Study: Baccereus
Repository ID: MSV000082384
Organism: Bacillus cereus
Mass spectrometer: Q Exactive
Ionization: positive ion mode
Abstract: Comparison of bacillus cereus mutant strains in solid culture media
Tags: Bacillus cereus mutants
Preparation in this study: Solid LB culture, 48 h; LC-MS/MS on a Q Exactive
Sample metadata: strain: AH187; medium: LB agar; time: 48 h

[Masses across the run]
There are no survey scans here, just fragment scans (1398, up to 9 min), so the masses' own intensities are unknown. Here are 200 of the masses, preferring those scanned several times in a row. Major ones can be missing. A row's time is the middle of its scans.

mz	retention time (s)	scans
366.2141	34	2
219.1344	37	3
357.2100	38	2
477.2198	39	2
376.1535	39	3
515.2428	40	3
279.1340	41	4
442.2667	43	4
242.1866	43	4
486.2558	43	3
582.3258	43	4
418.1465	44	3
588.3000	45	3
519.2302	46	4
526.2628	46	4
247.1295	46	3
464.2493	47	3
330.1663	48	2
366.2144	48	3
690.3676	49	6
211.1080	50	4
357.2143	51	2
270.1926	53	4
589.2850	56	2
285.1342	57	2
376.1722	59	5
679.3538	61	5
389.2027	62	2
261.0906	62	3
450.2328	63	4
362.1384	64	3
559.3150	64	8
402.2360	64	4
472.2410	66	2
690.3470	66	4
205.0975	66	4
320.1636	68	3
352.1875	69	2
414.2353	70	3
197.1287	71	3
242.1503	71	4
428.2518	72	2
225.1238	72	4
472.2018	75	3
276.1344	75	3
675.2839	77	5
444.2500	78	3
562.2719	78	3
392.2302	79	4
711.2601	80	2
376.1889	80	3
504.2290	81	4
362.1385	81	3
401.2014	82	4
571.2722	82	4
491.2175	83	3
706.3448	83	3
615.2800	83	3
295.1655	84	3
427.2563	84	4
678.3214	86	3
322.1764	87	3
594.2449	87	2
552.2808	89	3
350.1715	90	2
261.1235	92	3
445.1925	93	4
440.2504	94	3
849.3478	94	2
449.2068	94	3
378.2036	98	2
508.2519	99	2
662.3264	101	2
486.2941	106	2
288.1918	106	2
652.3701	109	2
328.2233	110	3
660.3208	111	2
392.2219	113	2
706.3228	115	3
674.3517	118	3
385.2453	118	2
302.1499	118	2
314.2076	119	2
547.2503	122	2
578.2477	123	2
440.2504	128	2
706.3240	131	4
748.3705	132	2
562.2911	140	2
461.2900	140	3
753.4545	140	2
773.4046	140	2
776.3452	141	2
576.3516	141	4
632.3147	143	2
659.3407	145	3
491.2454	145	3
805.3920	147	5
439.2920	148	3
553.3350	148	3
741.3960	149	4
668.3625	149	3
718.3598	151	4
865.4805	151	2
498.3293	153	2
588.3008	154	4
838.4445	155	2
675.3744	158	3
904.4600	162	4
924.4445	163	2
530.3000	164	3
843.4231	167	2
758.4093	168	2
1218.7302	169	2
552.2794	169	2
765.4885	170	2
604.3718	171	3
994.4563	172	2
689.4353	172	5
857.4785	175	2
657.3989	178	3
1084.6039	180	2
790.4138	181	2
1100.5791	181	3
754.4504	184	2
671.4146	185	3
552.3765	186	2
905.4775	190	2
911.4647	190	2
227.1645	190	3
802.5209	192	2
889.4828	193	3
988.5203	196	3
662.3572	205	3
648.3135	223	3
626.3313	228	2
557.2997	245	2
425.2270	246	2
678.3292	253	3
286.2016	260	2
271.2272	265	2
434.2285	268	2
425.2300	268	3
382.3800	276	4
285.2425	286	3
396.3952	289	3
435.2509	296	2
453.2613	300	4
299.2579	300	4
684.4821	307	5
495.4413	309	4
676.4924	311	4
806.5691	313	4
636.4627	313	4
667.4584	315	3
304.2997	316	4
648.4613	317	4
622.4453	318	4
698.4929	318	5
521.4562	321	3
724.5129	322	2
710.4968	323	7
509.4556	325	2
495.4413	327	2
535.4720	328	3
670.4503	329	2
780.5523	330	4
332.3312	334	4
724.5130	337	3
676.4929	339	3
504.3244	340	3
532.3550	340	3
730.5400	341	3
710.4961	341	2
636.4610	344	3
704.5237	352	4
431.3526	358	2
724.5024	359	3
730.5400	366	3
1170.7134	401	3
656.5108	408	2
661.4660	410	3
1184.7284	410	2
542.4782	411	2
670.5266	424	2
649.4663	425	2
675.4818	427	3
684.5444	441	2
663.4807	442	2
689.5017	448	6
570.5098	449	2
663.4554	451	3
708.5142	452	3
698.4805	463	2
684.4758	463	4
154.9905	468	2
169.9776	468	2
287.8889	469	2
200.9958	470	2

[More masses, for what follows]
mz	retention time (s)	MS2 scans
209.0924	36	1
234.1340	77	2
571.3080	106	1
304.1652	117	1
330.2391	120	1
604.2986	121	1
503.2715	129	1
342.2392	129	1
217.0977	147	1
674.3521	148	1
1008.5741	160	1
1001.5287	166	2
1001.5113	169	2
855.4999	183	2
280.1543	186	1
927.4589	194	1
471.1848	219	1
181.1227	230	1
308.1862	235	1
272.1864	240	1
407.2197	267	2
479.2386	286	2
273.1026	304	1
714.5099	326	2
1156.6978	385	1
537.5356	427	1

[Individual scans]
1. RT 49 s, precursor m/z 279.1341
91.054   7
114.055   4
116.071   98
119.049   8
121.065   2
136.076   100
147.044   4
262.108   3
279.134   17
Neutral formula C14H18N2O4 ([M+H]+); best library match tyrosyl-proline, SMILES NC(Cc1ccc(O)cc1)C(=O)N1CCCC1C(=O)O. No standard was run, so an isomer is possible. Belongs to Organic acids and derivatives / Carboxylic acids and derivatives.
Peaks: 279.134 C14H19N2O4+ (precursor); 262.108 C14H16NO4+ (NH3 lost); 147.044 C9H7O2+; 136.076 C8H10NO+ tyrosine immonium; 121.065 C8H9O+; 119.049 C8H7O+; 116.071 C5H10NO2+ (*N1CCCC1C(=O)O); 114.055 C5H8NO2+ (*N1CCCC1C(=O)O); 91.054 C7H7+ benzyl/tropylium

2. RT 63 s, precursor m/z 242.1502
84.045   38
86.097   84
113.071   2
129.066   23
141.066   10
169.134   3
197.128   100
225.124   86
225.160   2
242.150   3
[M+H]+ of C11H19N3O3; a weak lead is CC(C)CC1NC(=O)C(CCC(N)=O)NC1=O or something close to it. Class: Carboxylic acids and derivatives.
Peaks: 242.150 C11H20N3O3+ (precursor); 225.124 C11H17N2O3+ (NH3 lost); 197.128 C10H17N2O2+ (CH3NO lost); 141.066 C6H9N2O2+; 129.066 C5H9N2O2+; 86.097 C5H12N+; 84.045 C4H6NO+

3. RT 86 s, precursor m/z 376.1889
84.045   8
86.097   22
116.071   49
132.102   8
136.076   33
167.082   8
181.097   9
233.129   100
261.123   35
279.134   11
[M+H]+ of C19H25N3O5; a weak lead is Pro-Tyr-Pro, O=C(NC(Cc1ccc(O)cc1)C(=O)N1CCCC1C(=O)O)C1CCCN1 or something close to it.
Peaks: 279.134 C14H19N2O4+ (C5H7NO lost); 261.123 C14H17N2O3+; 233.129 C13H17N2O2+; 181.097 C9H13N2O2+; 167.082 C8H11N2O2+; 136.076 C8H10NO+; 132.102 C6H14NO2+; 116.071 C5H10NO2+; 86.097 C5H12N+; 84.045 C4H6NO+

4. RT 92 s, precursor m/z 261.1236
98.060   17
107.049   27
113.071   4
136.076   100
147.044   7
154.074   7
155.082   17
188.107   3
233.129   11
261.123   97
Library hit: cyclo(tyrosyl-prolyl); C14H16N2O3; [M+H]+; O=C1C(Cc2ccc(O)cc2)N=C(O)C2CCCN12. Class: Carboxylic acids and derivatives.
Peaks: 261.123 C14H17N2O3+ (precursor); 233.129 C13H17N2O2+ (CO lost); 188.107 C12H14NO+ (C2H3NO2 lost); 155.082 C7H11N2O2+ (*C1N=C(O)C2CCCN2C1=O); 147.044 C9H7O2+; 136.076 C8H10NO+ tyrosine immonium; 113.071 C5H9N2O+; 107.049 C7H7O+ hydroxybenzyl; 98.060 C5H8NO+

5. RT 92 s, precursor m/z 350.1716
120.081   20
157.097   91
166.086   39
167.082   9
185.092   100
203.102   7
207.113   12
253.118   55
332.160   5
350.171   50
[M+H]+ of C17H23N3O5; probably Pro-Ser-Phe, O=C(O)C(Cc1ccccc1)NC(=O)C(CO)NC(=O)C1CCCN1 or a near isomer.
Peaks: 350.171 C17H24N3O5+ (precursor); 332.160 C17H22N3O4+ (H2O lost); 253.118 C12H17N2O4+ (C5H7NO lost); 207.113 C11H15N2O2+; 203.102 C8H15N2O4+; 185.092 C8H13N2O3+; 167.082 C8H11N2O2+; 166.086 C9H12NO2+; 157.097 C7H13N2O2+; 120.081 C8H10N+

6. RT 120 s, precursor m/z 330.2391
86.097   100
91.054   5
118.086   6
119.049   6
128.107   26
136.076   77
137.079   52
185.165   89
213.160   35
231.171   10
[M+H]+ of C16H31N3O4; a weak lead is Ile-Val-Val, CCC(C)C(N)C(=O)NC(C(=O)NC(C(=O)O)C(C)C)C(C)C or something close to it.
Candidates for C16H31N3O4 [M+H]+, with the chance of each: Ile-Val-Val, CCC(C)C(N)C(=O)NC(C(=O)NC(C(=O)O)C(C)C)C(C)C: 0.17; Leu-Val-Val, CC(C)CC(N)C(=O)NC(C(=O)NC(C(=O)O)C(C)C)C(C)C: 0.09; Val-Leu-Val, CC(C)CC(NC(=O)C(N)C(C)C)C(=O)NC(C(=O)O)C(C)C: 0.03; not listed: 0.71
Peaks: 231.171 C11H23N2O3+ (C5H9NO lost); 213.160 C11H21N2O2+; 185.165 C10H21N2O+; 136.076 C8H10NO+; 128.107 C7H14NO+; 119.049 C8H7O+; 118.086 C5H12NO2+; 91.054 C7H7+; 86.097 C5H12N+

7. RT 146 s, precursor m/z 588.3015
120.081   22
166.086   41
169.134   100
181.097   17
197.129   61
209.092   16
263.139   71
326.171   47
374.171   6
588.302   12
[M+H]+ of C29H41N5O8; probably CC(C)C(NC(=O)C1CCCN1)C(=O)NC(CCC(=O)O)C(=O)N1CCCC1C(=O)NC(Cc1ccccc1)C(=O)O or a near isomer. Class: Polypeptides.
Peaks: 588.302 C29H42N5O8+ (precursor); 374.171 C19H24N3O5+; 326.171 C15H24N3O5+; 263.139 C14H19N2O3+; 209.092 C10H13N2O3+; 197.129 C10H17N2O2+; 181.097 C9H13N2O2+; 169.134 C9H17N2O+; 166.086 C9H12NO2+; 120.081 C8H10N+

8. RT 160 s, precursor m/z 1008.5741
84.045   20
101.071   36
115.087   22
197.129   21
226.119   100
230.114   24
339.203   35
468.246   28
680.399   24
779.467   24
[M+H]+ of C46H77N11O14; a weak lead is CCC(C)C(NC(=O)C(CCC(=O)O)NC(=O)C(CC(C)C)NC(=O)C(CCC(N)=O)NC(=O)C1CCCN1C(=O)C(N)C(C)C)C(=O)NC(C(=O)N1CCCC1C(=O)NC(CC(N)=O)C(=O)O)C(C)C or something close to it.
Candidates for C46H77N11O14 [M+H]+, with the chance of each: CCC(C)C(NC(=O)C(CCC(=O)O)NC(=O)C(CC(C)C)NC(=O)C(CCC(N)=O)NC(=O)C1CCCN1C(=O)C(N)C(C)C)C(=O)NC(C(=O)N1CCCC1C(=O)NC(CC(N)=O)C(=O)O)C(C)C: 0.24; not listed: 0.76
Peaks: 226.119 C10H16N3O3+; 197.129 C10H17N2O2+; 115.087 C5H11N2O+; 101.071 C4H9N2O+; 84.045 C4H6NO+

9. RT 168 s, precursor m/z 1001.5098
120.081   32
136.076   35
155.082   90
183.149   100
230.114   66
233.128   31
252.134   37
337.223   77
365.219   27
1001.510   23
[M+H]+ of C50H68N10O12; a weak lead is CCC(C)C(NC(=O)C1CCCN1C(=O)CNC(=O)C1CCCN1C(=O)C(Cc1ccccc1)NC(=O)C1CCCN1C(=O)C(N)Cc1ccc(O)cc1)C(=O)N1CCCC1C(=O)NC(CC(N)=O)C(=O)O or something close to it.
Candidates for C50H68N10O12 [M+H]+, with the chance of each: CCC(C)C(NC(=O)C1CCCN1C(=O)CNC(=O)C1CCCN1C(=O)C(Cc1ccccc1)NC(=O)C1CCCN1C(=O)C(N)Cc1ccc(O)cc1)C(=O)N1CCCC1C(=O)NC(CC(N)=O)C(=O)O: 0.39; not listed: 0.61
Peaks: 1001.510 C50H69N10O12+ (precursor); 252.134 C12H18N3O3+; 233.128 C13H17N2O2+; 230.114 C9H16N3O4+; 183.149 C10H19N2O+; 155.082 C7H11N2O2+; 136.076 C8H10NO+; 120.081 C8H10N+

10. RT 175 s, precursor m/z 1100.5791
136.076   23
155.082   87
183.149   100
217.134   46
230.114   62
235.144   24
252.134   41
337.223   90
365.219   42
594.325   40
[M+H]+ of C55H77N11O13; a weak lead is CCC(C)C(NC(=O)C1CCCN1C(=O)CNC(=O)C1CCCN1C(=O)C(Cc1ccccc1)NC(=O)C1CCCN1C(=O)C(Cc1ccc(O)cc1)NC(=O)C(N)C(C)C)C(=O)N1CCCC1C(=O)NC(CC(N)=O)C(=O)O or something close to it. Class: Carboxylic acids and derivatives.
Candidates for C55H77N11O13 [M+H]+, with the chance of each: CCC(C)C(NC(=O)C1CCCN1C(=O)CNC(=O)C1CCCN1C(=O)C(Cc1ccccc1)NC(=O)C1CCCN1C(=O)C(Cc1ccc(O)cc1)NC(=O)C(N)C(C)C)C(=O)N1CCCC1C(=O)NC(CC(N)=O)C(=O)O: 0.20; not listed: 0.80
Peaks: 252.134 C12H18N3O3+; 235.144 C13H19N2O2+; 230.114 C9H16N3O4+; 217.134 C13H17N2O+; 183.149 C10H19N2O+; 155.082 C7H11N2O2+; 136.076 C8H10NO+

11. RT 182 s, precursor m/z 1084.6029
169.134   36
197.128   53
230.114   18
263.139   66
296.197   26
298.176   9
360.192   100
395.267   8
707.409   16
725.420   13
[M+H]+ of C52H81N11O14; a weak lead is CC(C)C(NC(=O)C(NC(=O)C1CCCN1C(=O)C(NC(=O)C(CCC(N)=O)NC(=O)C(N)C(C)O)C(C)O)C(C)C)C(=O)NC(C(=O)N1CCCC1C(=O)N1CCCC1C(=O)NC(Cc1ccccc1)C(=O)O)C(C)C or something close to it. Class: Carboxylic acids and derivatives.
Candidates for C52H81N11O14 [M+H]+, with the chance of each: CC(C)C(NC(=O)C(NC(=O)C1CCCN1C(=O)C(NC(=O)C(CCC(N)=O)NC(=O)C(N)C(C)O)C(C)O)C(C)C)C(=O)NC(C(=O)N1CCCC1C(=O)N1CCCC1C(=O)NC(Cc1ccccc1)C(=O)O)C(C)C: 0.35; not listed: 0.65
Peaks: 298.176 C14H24N3O4+; 296.197 C15H26N3O3+; 263.139 C14H19N2O3+; 197.128 C10H17N2O2+; 169.134 C9H17N2O+

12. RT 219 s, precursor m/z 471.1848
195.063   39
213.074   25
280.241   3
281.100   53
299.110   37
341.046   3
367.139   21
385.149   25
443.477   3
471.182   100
[M+Na]+ of C20H32O11, probably CC(O)CC(=O)OC(C)CC(=O)OC(C)CC(=O)OC(C)CC(=O)OC(C)CC(=O)O. Class: Carboxylic acids and derivatives.
Candidates for C20H32O11 [M+Na]+, with the chance of each: CC(O)CC(=O)OC(C)CC(=O)OC(C)CC(=O)OC(C)CC(=O)OC(C)CC(=O)O: 0.78; not listed: 0.22
Peaks: 471.182 C20H32NaO11+ (precursor); 367.139 C18H23O8+; 341.046 C12H14NaO10+; 299.110 C12H20NaO7+; 281.100 C12H18NaO6+; 213.074 C8H14NaO5+; 195.063 C8H12NaO4+

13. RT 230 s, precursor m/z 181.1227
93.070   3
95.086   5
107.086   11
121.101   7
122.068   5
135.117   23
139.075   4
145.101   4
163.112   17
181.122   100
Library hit: Dihydroactinidiolide; C11H16O2; [M+H]+; CC1(C)CCCC2(C)OC(=O)C=C12. (Benzofurans).
Peaks: 181.122 C11H17O2+ (precursor); 163.112 C11H15O+ (H2O lost); 145.101 C11H13+ (2 H2O lost); 139.075 C8H11O2+ (C3H6 lost); 135.117 C10H15+ (CH2O2 lost); 121.101 C9H13+ (C2H4O2 lost); 107.086 C8H11+ (C3H6O2 lost); 95.086 C7H11+ (C4H6O2 lost); 93.070 C7H9+ (C4H8O2 lost)

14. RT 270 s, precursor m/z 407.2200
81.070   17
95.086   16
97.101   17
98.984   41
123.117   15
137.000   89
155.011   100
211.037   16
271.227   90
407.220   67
A weak lead: LPG 13:0, C19H39O9P, [M+H-2H2O]+.
Peaks: 407.220 C19H36O7P+ (precursor); 271.227 C16H31O3+; 211.037 C6H12O6P+; 155.011 C3H8O5P+; 137.000 C3H6O4P+; 123.117 C9H15+; 98.984 H4O4P+; 97.101 C7H13+; 95.086 C7H11+; 81.070 C6H9+

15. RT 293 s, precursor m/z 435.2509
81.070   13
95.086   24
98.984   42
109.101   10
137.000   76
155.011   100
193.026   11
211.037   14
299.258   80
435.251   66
A weak lead: LPG 15:0, C21H43O9P, [M+H-2H2O]+.
Peaks: 435.251 C21H40O7P+ (precursor); 299.258 C18H35O3+; 211.037 C6H12O6P+; 193.026 C6H10O5P+; 155.011 C3H8O5P+; 137.000 C3H6O4P+; 109.101 C8H13+; 98.984 H4O4P+; 95.086 C7H11+; 81.070 C6H9+

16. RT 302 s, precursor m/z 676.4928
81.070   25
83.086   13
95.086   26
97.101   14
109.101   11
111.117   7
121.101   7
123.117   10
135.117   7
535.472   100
Level 3: PE 31:1 | C36H70NO8P | [M+H]+. Sum composition; the individual chains are not resolved.
Peaks: 535.472 C34H63O4+; 135.117 C10H15+; 123.117 C9H15+; 121.101 C9H13+; 111.117 C8H15+; 109.101 C8H13+; 97.101 C7H13+; 95.086 C7H11+; 83.086 C6H11+; 81.070 C6H9+

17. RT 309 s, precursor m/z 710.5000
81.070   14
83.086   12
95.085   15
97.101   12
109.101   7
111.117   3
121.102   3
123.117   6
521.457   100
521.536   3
Level 3: PG 30:1 | C36H69O10P | [M+NH4]+. Only the total of carbons and double bonds is known.
Peaks: 521.457 C33H61O4+; 123.117 C9H15+; 109.101 C8H13+; 97.101 C7H13+; 95.085 C7H11+; 83.086 C6H11+; 81.070 C6H9+

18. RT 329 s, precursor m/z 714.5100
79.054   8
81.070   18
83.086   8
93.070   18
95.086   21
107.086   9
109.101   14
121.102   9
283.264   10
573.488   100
[M+H]+ of PE 34:3, C39H72NO8P (rule-based lipid annotation).
Peaks: 573.488 C37H65O4+; 283.264 C18H35O2+; 121.102 C9H13+; 109.101 C8H13+; 107.086 C8H11+; 95.086 C7H11+; 93.070 C7H9+; 83.086 C6H11+; 81.070 C6H9+; 79.054 C6H7+

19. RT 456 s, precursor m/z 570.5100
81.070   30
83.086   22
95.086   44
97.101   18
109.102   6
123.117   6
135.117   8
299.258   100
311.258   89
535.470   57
Fragments are those of a diacylglycerol. Mass fits DG 15:0_16:1, C34H64O5, as [M+NH4]+.
Peaks: 535.470 C34H63O4+ (H2O + NH3 lost); 311.258 C19H35O3+; 299.258 C18H35O3+; 135.117 C10H15+; 123.117 C9H15+; 109.102 C8H13+; 97.101 C7H13+; 95.086 C7H11+; 83.086 C6H11+; 81.070 C6H9+

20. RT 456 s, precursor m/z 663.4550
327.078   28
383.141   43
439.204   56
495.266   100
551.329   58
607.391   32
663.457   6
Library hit: Tris(2,4-di-tert-butylphenyl)phosphate; C42H63O4P; [M+H]+; CC(C)(C)c1cc(C(C)(C)C)ccc1OP(=O)(Oc1ccc(C(C)(C)C)cc1C(C)(C)C)Oc1ccc(C(C)(C)C)cc1C(C)(C)C. (Organic acids and derivatives > Organic phosphoric acids and derivatives).
Peaks: 663.457 C42H64O4P+ (precursor); 607.391 C38H56O4P+ (C4H8 lost); 551.329 C34H48O4P+; 495.266 C30H40O4P+; 439.204 C26H32O4P+; 383.141 C22H24O4P+

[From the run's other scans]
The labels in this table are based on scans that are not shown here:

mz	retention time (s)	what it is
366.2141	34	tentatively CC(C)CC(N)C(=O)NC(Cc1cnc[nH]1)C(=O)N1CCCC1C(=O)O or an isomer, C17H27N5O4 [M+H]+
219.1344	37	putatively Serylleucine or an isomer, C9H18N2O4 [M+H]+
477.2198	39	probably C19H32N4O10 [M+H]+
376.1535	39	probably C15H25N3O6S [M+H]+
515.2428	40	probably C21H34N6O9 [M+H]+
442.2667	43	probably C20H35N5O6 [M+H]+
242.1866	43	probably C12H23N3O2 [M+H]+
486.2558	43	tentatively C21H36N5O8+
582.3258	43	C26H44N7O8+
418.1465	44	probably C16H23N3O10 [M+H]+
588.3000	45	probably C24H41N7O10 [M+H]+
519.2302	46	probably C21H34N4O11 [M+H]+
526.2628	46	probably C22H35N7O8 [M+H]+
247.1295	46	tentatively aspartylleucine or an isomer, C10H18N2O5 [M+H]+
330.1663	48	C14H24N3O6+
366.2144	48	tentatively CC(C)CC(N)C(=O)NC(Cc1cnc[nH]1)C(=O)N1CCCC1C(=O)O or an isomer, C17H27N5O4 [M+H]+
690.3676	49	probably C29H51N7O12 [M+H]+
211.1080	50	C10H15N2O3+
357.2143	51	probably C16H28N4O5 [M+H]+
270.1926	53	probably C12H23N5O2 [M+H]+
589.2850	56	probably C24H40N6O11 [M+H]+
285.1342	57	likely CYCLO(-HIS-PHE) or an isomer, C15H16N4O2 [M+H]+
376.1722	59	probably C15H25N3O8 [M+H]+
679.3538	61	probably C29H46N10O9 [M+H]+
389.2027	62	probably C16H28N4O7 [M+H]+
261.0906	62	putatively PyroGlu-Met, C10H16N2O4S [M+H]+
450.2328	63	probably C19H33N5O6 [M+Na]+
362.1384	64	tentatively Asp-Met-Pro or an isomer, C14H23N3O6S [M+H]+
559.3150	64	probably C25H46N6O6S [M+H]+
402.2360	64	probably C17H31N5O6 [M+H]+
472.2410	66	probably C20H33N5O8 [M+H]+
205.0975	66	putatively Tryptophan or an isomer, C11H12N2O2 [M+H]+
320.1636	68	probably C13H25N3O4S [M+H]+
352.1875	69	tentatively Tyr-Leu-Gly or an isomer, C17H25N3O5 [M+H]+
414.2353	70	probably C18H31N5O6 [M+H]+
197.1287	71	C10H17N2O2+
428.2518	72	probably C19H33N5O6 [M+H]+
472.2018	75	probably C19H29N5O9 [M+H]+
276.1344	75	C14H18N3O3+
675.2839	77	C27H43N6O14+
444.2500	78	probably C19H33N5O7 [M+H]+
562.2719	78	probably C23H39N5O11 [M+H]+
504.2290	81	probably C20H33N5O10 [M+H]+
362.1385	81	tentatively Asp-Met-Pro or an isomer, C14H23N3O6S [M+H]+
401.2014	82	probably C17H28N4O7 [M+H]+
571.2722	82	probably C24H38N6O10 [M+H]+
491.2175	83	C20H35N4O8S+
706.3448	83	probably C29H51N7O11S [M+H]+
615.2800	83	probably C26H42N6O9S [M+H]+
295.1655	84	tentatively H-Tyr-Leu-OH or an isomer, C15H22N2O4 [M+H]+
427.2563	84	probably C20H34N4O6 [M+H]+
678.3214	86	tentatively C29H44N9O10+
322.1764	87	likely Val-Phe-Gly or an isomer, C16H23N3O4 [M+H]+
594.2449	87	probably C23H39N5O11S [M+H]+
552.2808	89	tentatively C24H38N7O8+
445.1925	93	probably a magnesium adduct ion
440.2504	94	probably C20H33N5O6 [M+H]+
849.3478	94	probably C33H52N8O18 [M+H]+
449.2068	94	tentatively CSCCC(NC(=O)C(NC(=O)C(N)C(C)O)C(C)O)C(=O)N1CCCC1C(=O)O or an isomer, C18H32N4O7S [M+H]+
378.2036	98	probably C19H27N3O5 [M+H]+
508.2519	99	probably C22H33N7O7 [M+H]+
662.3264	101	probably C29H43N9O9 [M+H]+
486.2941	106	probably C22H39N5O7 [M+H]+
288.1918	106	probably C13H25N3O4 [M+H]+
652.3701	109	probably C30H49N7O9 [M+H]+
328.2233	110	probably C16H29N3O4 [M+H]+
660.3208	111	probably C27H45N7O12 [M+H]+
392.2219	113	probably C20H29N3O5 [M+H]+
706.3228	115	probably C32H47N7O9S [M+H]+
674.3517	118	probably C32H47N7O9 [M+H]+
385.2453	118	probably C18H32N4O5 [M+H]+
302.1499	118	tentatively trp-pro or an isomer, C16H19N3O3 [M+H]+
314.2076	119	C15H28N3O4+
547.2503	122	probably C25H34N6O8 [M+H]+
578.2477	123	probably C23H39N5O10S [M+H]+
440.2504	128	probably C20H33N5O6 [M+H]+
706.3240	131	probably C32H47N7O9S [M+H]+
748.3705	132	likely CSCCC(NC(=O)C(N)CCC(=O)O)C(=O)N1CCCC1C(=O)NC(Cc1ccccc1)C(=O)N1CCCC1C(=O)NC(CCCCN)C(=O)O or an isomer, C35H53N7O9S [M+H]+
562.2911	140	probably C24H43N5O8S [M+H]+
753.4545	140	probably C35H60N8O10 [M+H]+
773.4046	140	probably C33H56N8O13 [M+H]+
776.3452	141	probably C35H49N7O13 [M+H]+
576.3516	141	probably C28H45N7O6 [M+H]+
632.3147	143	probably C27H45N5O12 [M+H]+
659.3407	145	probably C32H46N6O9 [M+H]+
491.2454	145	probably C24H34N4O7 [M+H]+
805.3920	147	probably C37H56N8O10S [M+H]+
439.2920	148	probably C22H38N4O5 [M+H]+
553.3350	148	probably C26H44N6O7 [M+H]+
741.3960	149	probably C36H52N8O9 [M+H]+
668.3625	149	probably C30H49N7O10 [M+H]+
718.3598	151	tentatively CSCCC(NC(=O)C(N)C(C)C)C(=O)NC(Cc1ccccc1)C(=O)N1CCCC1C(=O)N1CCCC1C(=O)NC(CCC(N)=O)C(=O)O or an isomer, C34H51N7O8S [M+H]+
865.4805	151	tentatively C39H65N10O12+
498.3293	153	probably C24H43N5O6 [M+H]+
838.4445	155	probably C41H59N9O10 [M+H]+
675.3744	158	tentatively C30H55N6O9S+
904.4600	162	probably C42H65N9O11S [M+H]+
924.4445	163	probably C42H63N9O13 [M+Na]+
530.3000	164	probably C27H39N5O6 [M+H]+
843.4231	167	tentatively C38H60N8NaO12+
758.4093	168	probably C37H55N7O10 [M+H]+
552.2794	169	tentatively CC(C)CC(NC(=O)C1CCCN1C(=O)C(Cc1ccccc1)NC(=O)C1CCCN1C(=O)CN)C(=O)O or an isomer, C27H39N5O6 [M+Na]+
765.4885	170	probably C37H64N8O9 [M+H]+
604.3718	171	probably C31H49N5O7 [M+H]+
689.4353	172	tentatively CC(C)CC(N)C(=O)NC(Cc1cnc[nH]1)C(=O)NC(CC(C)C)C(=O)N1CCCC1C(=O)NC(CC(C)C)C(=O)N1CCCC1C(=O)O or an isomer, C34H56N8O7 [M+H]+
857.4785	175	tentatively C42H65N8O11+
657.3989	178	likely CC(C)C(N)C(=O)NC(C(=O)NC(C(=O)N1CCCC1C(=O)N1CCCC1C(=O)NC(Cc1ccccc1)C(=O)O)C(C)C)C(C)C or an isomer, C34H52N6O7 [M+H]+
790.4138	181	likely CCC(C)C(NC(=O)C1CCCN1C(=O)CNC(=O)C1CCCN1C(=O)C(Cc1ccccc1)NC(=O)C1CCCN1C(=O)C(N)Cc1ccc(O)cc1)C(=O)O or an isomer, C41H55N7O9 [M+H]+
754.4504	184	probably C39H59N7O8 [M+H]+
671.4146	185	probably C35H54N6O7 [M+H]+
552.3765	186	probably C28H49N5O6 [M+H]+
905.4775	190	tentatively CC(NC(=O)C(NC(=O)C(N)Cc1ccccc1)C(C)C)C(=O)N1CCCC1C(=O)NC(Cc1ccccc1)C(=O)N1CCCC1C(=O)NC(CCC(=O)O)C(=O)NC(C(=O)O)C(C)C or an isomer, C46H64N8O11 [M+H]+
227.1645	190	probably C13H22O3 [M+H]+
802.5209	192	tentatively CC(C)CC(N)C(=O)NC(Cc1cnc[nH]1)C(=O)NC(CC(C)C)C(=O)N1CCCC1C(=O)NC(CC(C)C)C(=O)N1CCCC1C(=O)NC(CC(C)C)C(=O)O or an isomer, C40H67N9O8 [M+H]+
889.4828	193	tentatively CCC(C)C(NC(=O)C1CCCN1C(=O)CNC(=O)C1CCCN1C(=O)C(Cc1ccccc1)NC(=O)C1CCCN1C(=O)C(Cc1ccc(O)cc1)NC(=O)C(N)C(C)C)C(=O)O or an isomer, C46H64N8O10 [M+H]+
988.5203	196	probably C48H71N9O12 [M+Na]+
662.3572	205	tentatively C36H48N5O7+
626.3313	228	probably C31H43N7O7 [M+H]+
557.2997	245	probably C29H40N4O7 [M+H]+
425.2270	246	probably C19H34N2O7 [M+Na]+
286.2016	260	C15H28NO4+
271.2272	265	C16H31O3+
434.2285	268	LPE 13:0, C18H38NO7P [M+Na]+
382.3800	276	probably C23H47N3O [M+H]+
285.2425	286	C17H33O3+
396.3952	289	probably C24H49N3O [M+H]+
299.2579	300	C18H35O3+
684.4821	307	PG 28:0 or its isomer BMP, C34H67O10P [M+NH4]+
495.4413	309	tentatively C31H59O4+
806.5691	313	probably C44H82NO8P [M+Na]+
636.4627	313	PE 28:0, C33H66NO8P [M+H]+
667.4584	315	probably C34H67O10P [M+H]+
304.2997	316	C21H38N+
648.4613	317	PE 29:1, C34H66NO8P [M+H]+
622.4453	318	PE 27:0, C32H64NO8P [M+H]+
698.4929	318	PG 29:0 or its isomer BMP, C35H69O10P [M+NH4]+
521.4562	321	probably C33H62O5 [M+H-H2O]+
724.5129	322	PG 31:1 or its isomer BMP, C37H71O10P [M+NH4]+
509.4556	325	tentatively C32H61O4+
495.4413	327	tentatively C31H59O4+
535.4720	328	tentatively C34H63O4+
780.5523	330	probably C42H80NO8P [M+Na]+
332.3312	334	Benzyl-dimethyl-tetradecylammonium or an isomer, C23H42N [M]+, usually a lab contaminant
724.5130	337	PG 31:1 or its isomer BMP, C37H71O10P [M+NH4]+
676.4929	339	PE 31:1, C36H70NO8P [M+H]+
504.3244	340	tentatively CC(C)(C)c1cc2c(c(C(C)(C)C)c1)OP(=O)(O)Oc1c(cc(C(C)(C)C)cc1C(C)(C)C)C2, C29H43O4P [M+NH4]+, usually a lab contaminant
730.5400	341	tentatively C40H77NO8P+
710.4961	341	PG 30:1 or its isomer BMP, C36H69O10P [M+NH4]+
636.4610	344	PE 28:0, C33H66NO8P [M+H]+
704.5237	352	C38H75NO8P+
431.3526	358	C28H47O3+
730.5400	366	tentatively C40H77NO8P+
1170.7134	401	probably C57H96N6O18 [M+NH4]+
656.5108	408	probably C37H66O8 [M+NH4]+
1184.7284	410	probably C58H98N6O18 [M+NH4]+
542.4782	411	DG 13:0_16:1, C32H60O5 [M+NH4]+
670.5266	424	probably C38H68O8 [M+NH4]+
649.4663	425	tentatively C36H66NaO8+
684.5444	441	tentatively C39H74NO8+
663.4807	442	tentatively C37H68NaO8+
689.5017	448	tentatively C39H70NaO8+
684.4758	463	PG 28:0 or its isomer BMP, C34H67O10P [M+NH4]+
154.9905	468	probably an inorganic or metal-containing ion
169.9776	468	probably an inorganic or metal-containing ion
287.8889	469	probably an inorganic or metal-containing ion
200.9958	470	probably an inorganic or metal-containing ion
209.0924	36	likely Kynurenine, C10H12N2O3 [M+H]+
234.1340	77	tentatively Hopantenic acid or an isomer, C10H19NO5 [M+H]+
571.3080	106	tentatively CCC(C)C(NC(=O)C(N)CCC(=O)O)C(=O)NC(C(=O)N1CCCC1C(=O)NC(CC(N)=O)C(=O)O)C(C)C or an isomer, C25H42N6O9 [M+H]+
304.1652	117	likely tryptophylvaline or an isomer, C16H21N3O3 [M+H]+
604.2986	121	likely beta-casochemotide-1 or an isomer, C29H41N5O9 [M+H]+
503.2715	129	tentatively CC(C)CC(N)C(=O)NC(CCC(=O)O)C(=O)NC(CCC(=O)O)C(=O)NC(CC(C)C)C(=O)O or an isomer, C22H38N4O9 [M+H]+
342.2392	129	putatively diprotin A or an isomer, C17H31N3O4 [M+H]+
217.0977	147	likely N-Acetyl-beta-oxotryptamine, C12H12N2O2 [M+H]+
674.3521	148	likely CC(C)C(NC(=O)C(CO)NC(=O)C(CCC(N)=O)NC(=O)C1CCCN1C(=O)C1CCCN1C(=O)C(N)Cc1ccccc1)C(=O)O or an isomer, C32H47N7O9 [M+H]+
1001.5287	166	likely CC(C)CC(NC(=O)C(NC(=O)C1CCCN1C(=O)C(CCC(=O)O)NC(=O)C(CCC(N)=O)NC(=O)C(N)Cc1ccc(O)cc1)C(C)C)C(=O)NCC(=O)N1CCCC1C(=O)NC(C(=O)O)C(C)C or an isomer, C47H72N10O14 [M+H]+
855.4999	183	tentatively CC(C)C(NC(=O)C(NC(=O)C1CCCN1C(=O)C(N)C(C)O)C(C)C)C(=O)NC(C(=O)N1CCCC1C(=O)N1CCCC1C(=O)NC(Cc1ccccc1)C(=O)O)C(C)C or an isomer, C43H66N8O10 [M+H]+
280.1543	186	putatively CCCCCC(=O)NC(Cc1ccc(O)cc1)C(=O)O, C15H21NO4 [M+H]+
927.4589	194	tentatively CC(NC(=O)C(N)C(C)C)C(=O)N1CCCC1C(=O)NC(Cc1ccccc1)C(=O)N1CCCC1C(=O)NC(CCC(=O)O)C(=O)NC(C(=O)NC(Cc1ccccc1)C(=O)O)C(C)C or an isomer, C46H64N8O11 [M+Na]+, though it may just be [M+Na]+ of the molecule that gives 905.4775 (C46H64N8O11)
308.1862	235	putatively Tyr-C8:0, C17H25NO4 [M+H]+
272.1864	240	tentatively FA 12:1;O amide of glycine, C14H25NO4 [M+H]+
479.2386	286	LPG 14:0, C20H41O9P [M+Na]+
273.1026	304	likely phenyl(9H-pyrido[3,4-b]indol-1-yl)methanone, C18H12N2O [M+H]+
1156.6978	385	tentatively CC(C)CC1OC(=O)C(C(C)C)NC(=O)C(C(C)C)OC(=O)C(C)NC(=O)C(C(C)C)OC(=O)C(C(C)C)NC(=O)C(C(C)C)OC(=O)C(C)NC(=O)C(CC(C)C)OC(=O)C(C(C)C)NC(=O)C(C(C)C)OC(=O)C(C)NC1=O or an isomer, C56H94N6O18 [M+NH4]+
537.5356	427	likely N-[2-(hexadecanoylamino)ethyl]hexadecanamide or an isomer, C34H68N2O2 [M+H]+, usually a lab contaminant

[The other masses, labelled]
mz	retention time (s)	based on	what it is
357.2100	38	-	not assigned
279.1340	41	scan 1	putatively tyrosyl-proline, C14H18N2O4 [M+H]+
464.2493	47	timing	probably [M+Na]+ of the molecule that gives 442.2667 (C20H35N5O6)
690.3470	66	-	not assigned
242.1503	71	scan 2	tentatively CC(C)CC1NC(=O)C(CCC(N)=O)NC1=O or an isomer, C11H19N3O3 [M+H]+
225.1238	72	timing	probably [M+H-NH3]+ of the molecule that gives 242.1503 (tentatively CC(C)CC1NC(=O)C(CCC(N)=O)NC1=O or an isomer)
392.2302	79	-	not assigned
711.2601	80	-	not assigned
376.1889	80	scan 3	tentatively Pro-Tyr-Pro or an isomer, C19H25N3O5 [M+H]+
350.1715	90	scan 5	likely Pro-Ser-Phe or an isomer, C17H23N3O5 [M+H]+
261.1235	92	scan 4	putatively cyclo(tyrosyl-prolyl), C14H16N2O3 [M+H]+
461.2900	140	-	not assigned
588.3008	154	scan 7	likely CC(C)C(NC(=O)C1CCCN1)C(=O)NC(CCC(=O)O)C(=O)N1CCCC1C(=O)NC(Cc1ccccc1)C(=O)O or an isomer, C29H41N5O8 [M+H]+
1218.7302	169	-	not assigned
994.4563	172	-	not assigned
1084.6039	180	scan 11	tentatively CC(C)C(NC(=O)C(NC(=O)C1CCCN1C(=O)C(NC(=O)C(CCC(N)=O)NC(=O)C(N)C(C)O)C(C)O)C(C)C)C(=O)NC(C(=O)N1CCCC1C(=O)N1CCCC1C(=O)NC(Cc1ccccc1)C(=O)O)C(C)C or an isomer, C52H81N11O14 [M+H]+
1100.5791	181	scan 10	tentatively CCC(C)C(NC(=O)C1CCCN1C(=O)CNC(=O)C1CCCN1C(=O)C(Cc1ccccc1)NC(=O)C1CCCN1C(=O)C(Cc1ccc(O)cc1)NC(=O)C(N)C(C)C)C(=O)N1CCCC1C(=O)NC(CC(N)=O)C(=O)O or an isomer, C55H77N11O13 [M+H]+
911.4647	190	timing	probably [M+Na]+ of the molecule that gives 889.4828 (C46H64N8O10)
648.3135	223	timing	probably [M+Na]+ of the molecule that gives 626.3313 (C31H43N7O7)
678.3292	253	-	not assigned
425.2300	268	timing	probably [M+H-H2O]+ of the molecule that gives 407.2197 (tentatively LPG 13:0), often an added standard
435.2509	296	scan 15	tentatively LPG 15:0, C21H43O9P [M+H-2H2O]+
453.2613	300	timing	probably [M+H-H2O]+ of the molecule that gives 435.2509 (tentatively LPG 15:0)
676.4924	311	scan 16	PE 31:1, C36H70NO8P [M+H]+
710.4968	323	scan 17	PG 30:1 or its isomer BMP, C36H69O10P [M+NH4]+
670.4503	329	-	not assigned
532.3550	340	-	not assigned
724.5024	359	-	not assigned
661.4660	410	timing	probably [M+Na]+ of the molecule that gives 656.5108 (C37H66O8)
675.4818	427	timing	probably [M+Na]+ of the molecule that gives 670.5266 (C38H68O8)
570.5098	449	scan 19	DG 15:0_16:1, C34H64O5 [M+NH4]+
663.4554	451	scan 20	putatively Tris(2,4-di-tert-butylphenyl)phosphate, C42H63O4P [M+H]+, usually a lab contaminant
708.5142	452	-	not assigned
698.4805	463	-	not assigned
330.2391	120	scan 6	tentatively Ile-Val-Val or an isomer, C16H31N3O4 [M+H]+
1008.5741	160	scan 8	tentatively CCC(C)C(NC(=O)C(CCC(=O)O)NC(=O)C(CC(C)C)NC(=O)C(CCC(N)=O)NC(=O)C1CCCN1C(=O)C(N)C(C)C)C(=O)NC(C(=O)N1CCCC1C(=O)NC(CC(N)=O)C(=O)O)C(C)C or an isomer, C46H77N11O14 [M+H]+
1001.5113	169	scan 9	tentatively CCC(C)C(NC(=O)C1CCCN1C(=O)CNC(=O)C1CCCN1C(=O)C(Cc1ccccc1)NC(=O)C1CCCN1C(=O)C(N)Cc1ccc(O)cc1)C(=O)N1CCCC1C(=O)NC(CC(N)=O)C(=O)O or an isomer, C50H68N10O12 [M+H]+
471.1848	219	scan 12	likely CC(O)CC(=O)OC(C)CC(=O)OC(C)CC(=O)OC(C)CC(=O)OC(C)CC(=O)O, C20H32O11 [M+Na]+
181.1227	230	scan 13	putatively Dihydroactinidiolide, C11H16O2 [M+H]+
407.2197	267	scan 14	tentatively LPG 13:0, C19H39O9P [M+H-2H2O]+, often an added standard
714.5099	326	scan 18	PE 34:3, C39H72NO8P [M+H]+

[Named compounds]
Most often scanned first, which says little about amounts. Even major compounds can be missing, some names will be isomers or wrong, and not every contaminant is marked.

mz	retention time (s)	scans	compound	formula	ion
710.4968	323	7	PG 30:1 or its isomer BMP	C36H69O10P	[M+NH4]+
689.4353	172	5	tentatively CC(C)CC(N)C(=O)NC(Cc1cnc[nH]1)C(=O)NC(CC(C)C)C(=O)N1CCCC1C(=O)NC(CC(C)C)C(=O)N1CCCC1C(=O)O or an isomer	C34H56N8O7	[M+H]+
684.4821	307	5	PG 28:0 or its isomer BMP	C34H67O10P	[M+NH4]+
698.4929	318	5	PG 29:0 or its isomer BMP	C35H69O10P	[M+NH4]+
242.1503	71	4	tentatively CC(C)CC1NC(=O)C(CCC(N)=O)NC1=O or an isomer	C11H19N3O3	[M+H]+
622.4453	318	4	PE 27:0	C32H64NO8P	[M+H]+
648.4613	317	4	PE 29:1	C34H66NO8P	[M+H]+
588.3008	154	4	likely CC(C)C(NC(=O)C1CCCN1)C(=O)NC(CCC(=O)O)C(=O)N1CCCC1C(=O)NC(Cc1ccccc1)C(=O)O or an isomer	C29H41N5O8	[M+H]+
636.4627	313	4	PE 28:0	C33H66NO8P	[M+H]+
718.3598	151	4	tentatively CSCCC(NC(=O)C(N)C(C)C)C(=O)NC(Cc1ccccc1)C(=O)N1CCCC1C(=O)N1CCCC1C(=O)NC(CCC(N)=O)C(=O)O or an isomer	C34H51N7O8S	[M+H]+
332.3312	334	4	Benzyl-dimethyl-tetradecylammonium or an isomer, usually a lab contaminant	C23H42N	[M]+
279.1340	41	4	putatively tyrosyl-proline	C14H18N2O4	[M+H]+
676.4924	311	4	PE 31:1	C36H70NO8P	[M+H]+
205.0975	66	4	putatively Tryptophan or an isomer	C11H12N2O2	[M+H]+
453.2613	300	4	tentatively LPG 15:0	C21H43O9P	probably [M+H-H2O]+
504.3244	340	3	tentatively CC(C)(C)c1cc2c(c(C(C)(C)C)c1)OP(=O)(O)Oc1c(cc(C(C)(C)C)cc1C(C)(C)C)C2, usually a lab contaminant	C29H43O4P	[M+NH4]+
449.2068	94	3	tentatively CSCCC(NC(=O)C(NC(=O)C(N)C(C)O)C(C)O)C(=O)N1CCCC1C(=O)O or an isomer	C18H32N4O7S	[M+H]+
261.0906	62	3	putatively PyroGlu-Met	C10H16N2O4S	[M+H]+
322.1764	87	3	likely Val-Phe-Gly or an isomer	C16H23N3O4	[M+H]+
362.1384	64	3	tentatively Asp-Met-Pro or an isomer	C14H23N3O6S	[M+H]+
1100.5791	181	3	tentatively CCC(C)C(NC(=O)C1CCCN1C(=O)CNC(=O)C1CCCN1C(=O)C(Cc1ccccc1)NC(=O)C1CCCN1C(=O)C(Cc1ccc(O)cc1)NC(=O)C(N)C(C)C)C(=O)N1CCCC1C(=O)NC(CC(N)=O)C(=O)O or an isomer	C55H77N11O13	[M+H]+
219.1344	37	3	putatively Serylleucine or an isomer	C9H18N2O4	[M+H]+
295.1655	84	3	tentatively H-Tyr-Leu-OH or an isomer	C15H22N2O4	[M+H]+
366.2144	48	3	tentatively CC(C)CC(N)C(=O)NC(Cc1cnc[nH]1)C(=O)N1CCCC1C(=O)O or an isomer	C17H27N5O4	[M+H]+
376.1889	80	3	tentatively Pro-Tyr-Pro or an isomer	C19H25N3O5	[M+H]+
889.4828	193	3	tentatively CCC(C)C(NC(=O)C1CCCN1C(=O)CNC(=O)C1CCCN1C(=O)C(Cc1ccccc1)NC(=O)C1CCCN1C(=O)C(Cc1ccc(O)cc1)NC(=O)C(N)C(C)C)C(=O)O or an isomer	C46H64N8O10	[M+H]+
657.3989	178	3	likely CC(C)C(N)C(=O)NC(C(=O)NC(C(=O)N1CCCC1C(=O)N1CCCC1C(=O)NC(Cc1ccccc1)C(=O)O)C(C)C)C(C)C or an isomer	C34H52N6O7	[M+H]+
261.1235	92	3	putatively cyclo(tyrosyl-prolyl)	C14H16N2O3	[M+H]+
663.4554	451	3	putatively Tris(2,4-di-tert-butylphenyl)phosphate, usually a lab contaminant	C42H63O4P	[M+H]+
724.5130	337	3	PG 31:1 or its isomer BMP	C37H71O10P	[M+NH4]+
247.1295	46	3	tentatively aspartylleucine or an isomer	C10H18N2O5	[M+H]+
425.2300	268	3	tentatively LPG 13:0, often an added standard	C19H39O9P	probably [M+H-H2O]+
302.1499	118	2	tentatively trp-pro or an isomer	C16H19N3O3	[M+H]+
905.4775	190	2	tentatively CC(NC(=O)C(NC(=O)C(N)Cc1ccccc1)C(C)C)C(=O)N1CCCC1C(=O)NC(Cc1ccccc1)C(=O)N1CCCC1C(=O)NC(CCC(=O)O)C(=O)NC(C(=O)O)C(C)C or an isomer	C46H64N8O11	[M+H]+
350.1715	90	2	likely Pro-Ser-Phe or an isomer	C17H23N3O5	[M+H]+
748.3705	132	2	likely CSCCC(NC(=O)C(N)CCC(=O)O)C(=O)N1CCCC1C(=O)NC(Cc1ccccc1)C(=O)N1CCCC1C(=O)NC(CCCCN)C(=O)O or an isomer	C35H53N7O9S	[M+H]+
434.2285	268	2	LPE 13:0	C18H38NO7P	[M+Na]+
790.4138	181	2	likely CCC(C)C(NC(=O)C1CCCN1C(=O)CNC(=O)C1CCCN1C(=O)C(Cc1ccccc1)NC(=O)C1CCCN1C(=O)C(N)Cc1ccc(O)cc1)C(=O)O or an isomer	C41H55N7O9	[M+H]+
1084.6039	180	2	tentatively CC(C)C(NC(=O)C(NC(=O)C1CCCN1C(=O)C(NC(=O)C(CCC(N)=O)NC(=O)C(N)C(C)O)C(C)O)C(C)C)C(=O)NC(C(=O)N1CCCC1C(=O)N1CCCC1C(=O)NC(Cc1ccccc1)C(=O)O)C(C)C or an isomer	C52H81N11O14	[M+H]+
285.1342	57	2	likely CYCLO(-HIS-PHE) or an isomer	C15H16N4O2	[M+H]+
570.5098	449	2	DG 15:0_16:1	C34H64O5	[M+NH4]+
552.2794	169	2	tentatively CC(C)CC(NC(=O)C1CCCN1C(=O)C(Cc1ccccc1)NC(=O)C1CCCN1C(=O)CN)C(=O)O or an isomer	C27H39N5O6	[M+Na]+
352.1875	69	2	tentatively Tyr-Leu-Gly or an isomer	C17H25N3O5	[M+H]+
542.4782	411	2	DG 13:0_16:1	C32H60O5	[M+NH4]+
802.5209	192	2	tentatively CC(C)CC(N)C(=O)NC(Cc1cnc[nH]1)C(=O)NC(CC(C)C)C(=O)N1CCCC1C(=O)NC(CC(C)C)C(=O)N1CCCC1C(=O)NC(CC(C)C)C(=O)O or an isomer	C40H67N9O8	[M+H]+
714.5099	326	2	PE 34:3	C39H72NO8P	[M+H]+
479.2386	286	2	LPG 14:0	C20H41O9P	[M+Na]+
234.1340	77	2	tentatively Hopantenic acid or an isomer	C10H19NO5	[M+H]+
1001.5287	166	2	likely CC(C)CC(NC(=O)C(NC(=O)C1CCCN1C(=O)C(CCC(=O)O)NC(=O)C(CCC(N)=O)NC(=O)C(N)Cc1ccc(O)cc1)C(C)C)C(=O)NCC(=O)N1CCCC1C(=O)NC(C(=O)O)C(C)C or an isomer	C47H72N10O14	[M+H]+
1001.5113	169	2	tentatively CCC(C)C(NC(=O)C1CCCN1C(=O)CNC(=O)C1CCCN1C(=O)C(Cc1ccccc1)NC(=O)C1CCCN1C(=O)C(N)Cc1ccc(O)cc1)C(=O)N1CCCC1C(=O)NC(CC(N)=O)C(=O)O or an isomer	C50H68N10O12	[M+H]+
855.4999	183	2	tentatively CC(C)C(NC(=O)C(NC(=O)C1CCCN1C(=O)C(N)C(C)O)C(C)C)C(=O)NC(C(=O)N1CCCC1C(=O)N1CCCC1C(=O)NC(Cc1ccccc1)C(=O)O)C(C)C or an isomer	C43H66N8O10	[M+H]+
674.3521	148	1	likely CC(C)C(NC(=O)C(CO)NC(=O)C(CCC(N)=O)NC(=O)C1CCCN1C(=O)C1CCCN1C(=O)C(N)Cc1ccccc1)C(=O)O or an isomer	C32H47N7O9	[M+H]+
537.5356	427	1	likely N-[2-(hexadecanoylamino)ethyl]hexadecanamide or an isomer, usually a lab contaminant	C34H68N2O2	[M+H]+
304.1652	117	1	likely tryptophylvaline or an isomer	C16H21N3O3	[M+H]+
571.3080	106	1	tentatively CCC(C)C(NC(=O)C(N)CCC(=O)O)C(=O)NC(C(=O)N1CCCC1C(=O)NC(CC(N)=O)C(=O)O)C(C)C or an isomer	C25H42N6O9	[M+H]+
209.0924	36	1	likely Kynurenine	C10H12N2O3	[M+H]+
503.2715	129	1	tentatively CC(C)CC(N)C(=O)NC(CCC(=O)O)C(=O)NC(CCC(=O)O)C(=O)NC(CC(C)C)C(=O)O or an isomer	C22H38N4O9	[M+H]+
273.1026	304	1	likely phenyl(9H-pyrido[3,4-b]indol-1-yl)methanone	C18H12N2O	[M+H]+
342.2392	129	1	putatively diprotin A or an isomer	C17H31N3O4	[M+H]+
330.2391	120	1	tentatively Ile-Val-Val or an isomer	C16H31N3O4	[M+H]+
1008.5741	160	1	tentatively CCC(C)C(NC(=O)C(CCC(=O)O)NC(=O)C(CC(C)C)NC(=O)C(CCC(N)=O)NC(=O)C1CCCN1C(=O)C(N)C(C)C)C(=O)NC(C(=O)N1CCCC1C(=O)NC(CC(N)=O)C(=O)O)C(C)C or an isomer	C46H77N11O14	[M+H]+
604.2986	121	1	likely beta-casochemotide-1 or an isomer	C29H41N5O9	[M+H]+
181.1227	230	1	putatively Dihydroactinidiolide	C11H16O2	[M+H]+
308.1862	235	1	putatively Tyr-C8:0	C17H25NO4	[M+H]+
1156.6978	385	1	tentatively CC(C)CC1OC(=O)C(C(C)C)NC(=O)C(C(C)C)OC(=O)C(C)NC(=O)C(C(C)C)OC(=O)C(C(C)C)NC(=O)C(C(C)C)OC(=O)C(C)NC(=O)C(CC(C)C)OC(=O)C(C(C)C)NC(=O)C(C(C)C)OC(=O)C(C)NC1=O or an isomer	C56H94N6O18	[M+NH4]+
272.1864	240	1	tentatively FA 12:1;O amide of glycine	C14H25NO4	[M+H]+
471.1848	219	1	likely CC(O)CC(=O)OC(C)CC(=O)OC(C)CC(=O)OC(C)CC(=O)OC(C)CC(=O)O	C20H32O11	[M+Na]+
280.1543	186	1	putatively CCCCCC(=O)NC(Cc1ccc(O)cc1)C(=O)O	C15H21NO4	[M+H]+
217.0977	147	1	likely N-Acetyl-beta-oxotryptamine	C12H12N2O2	[M+H]+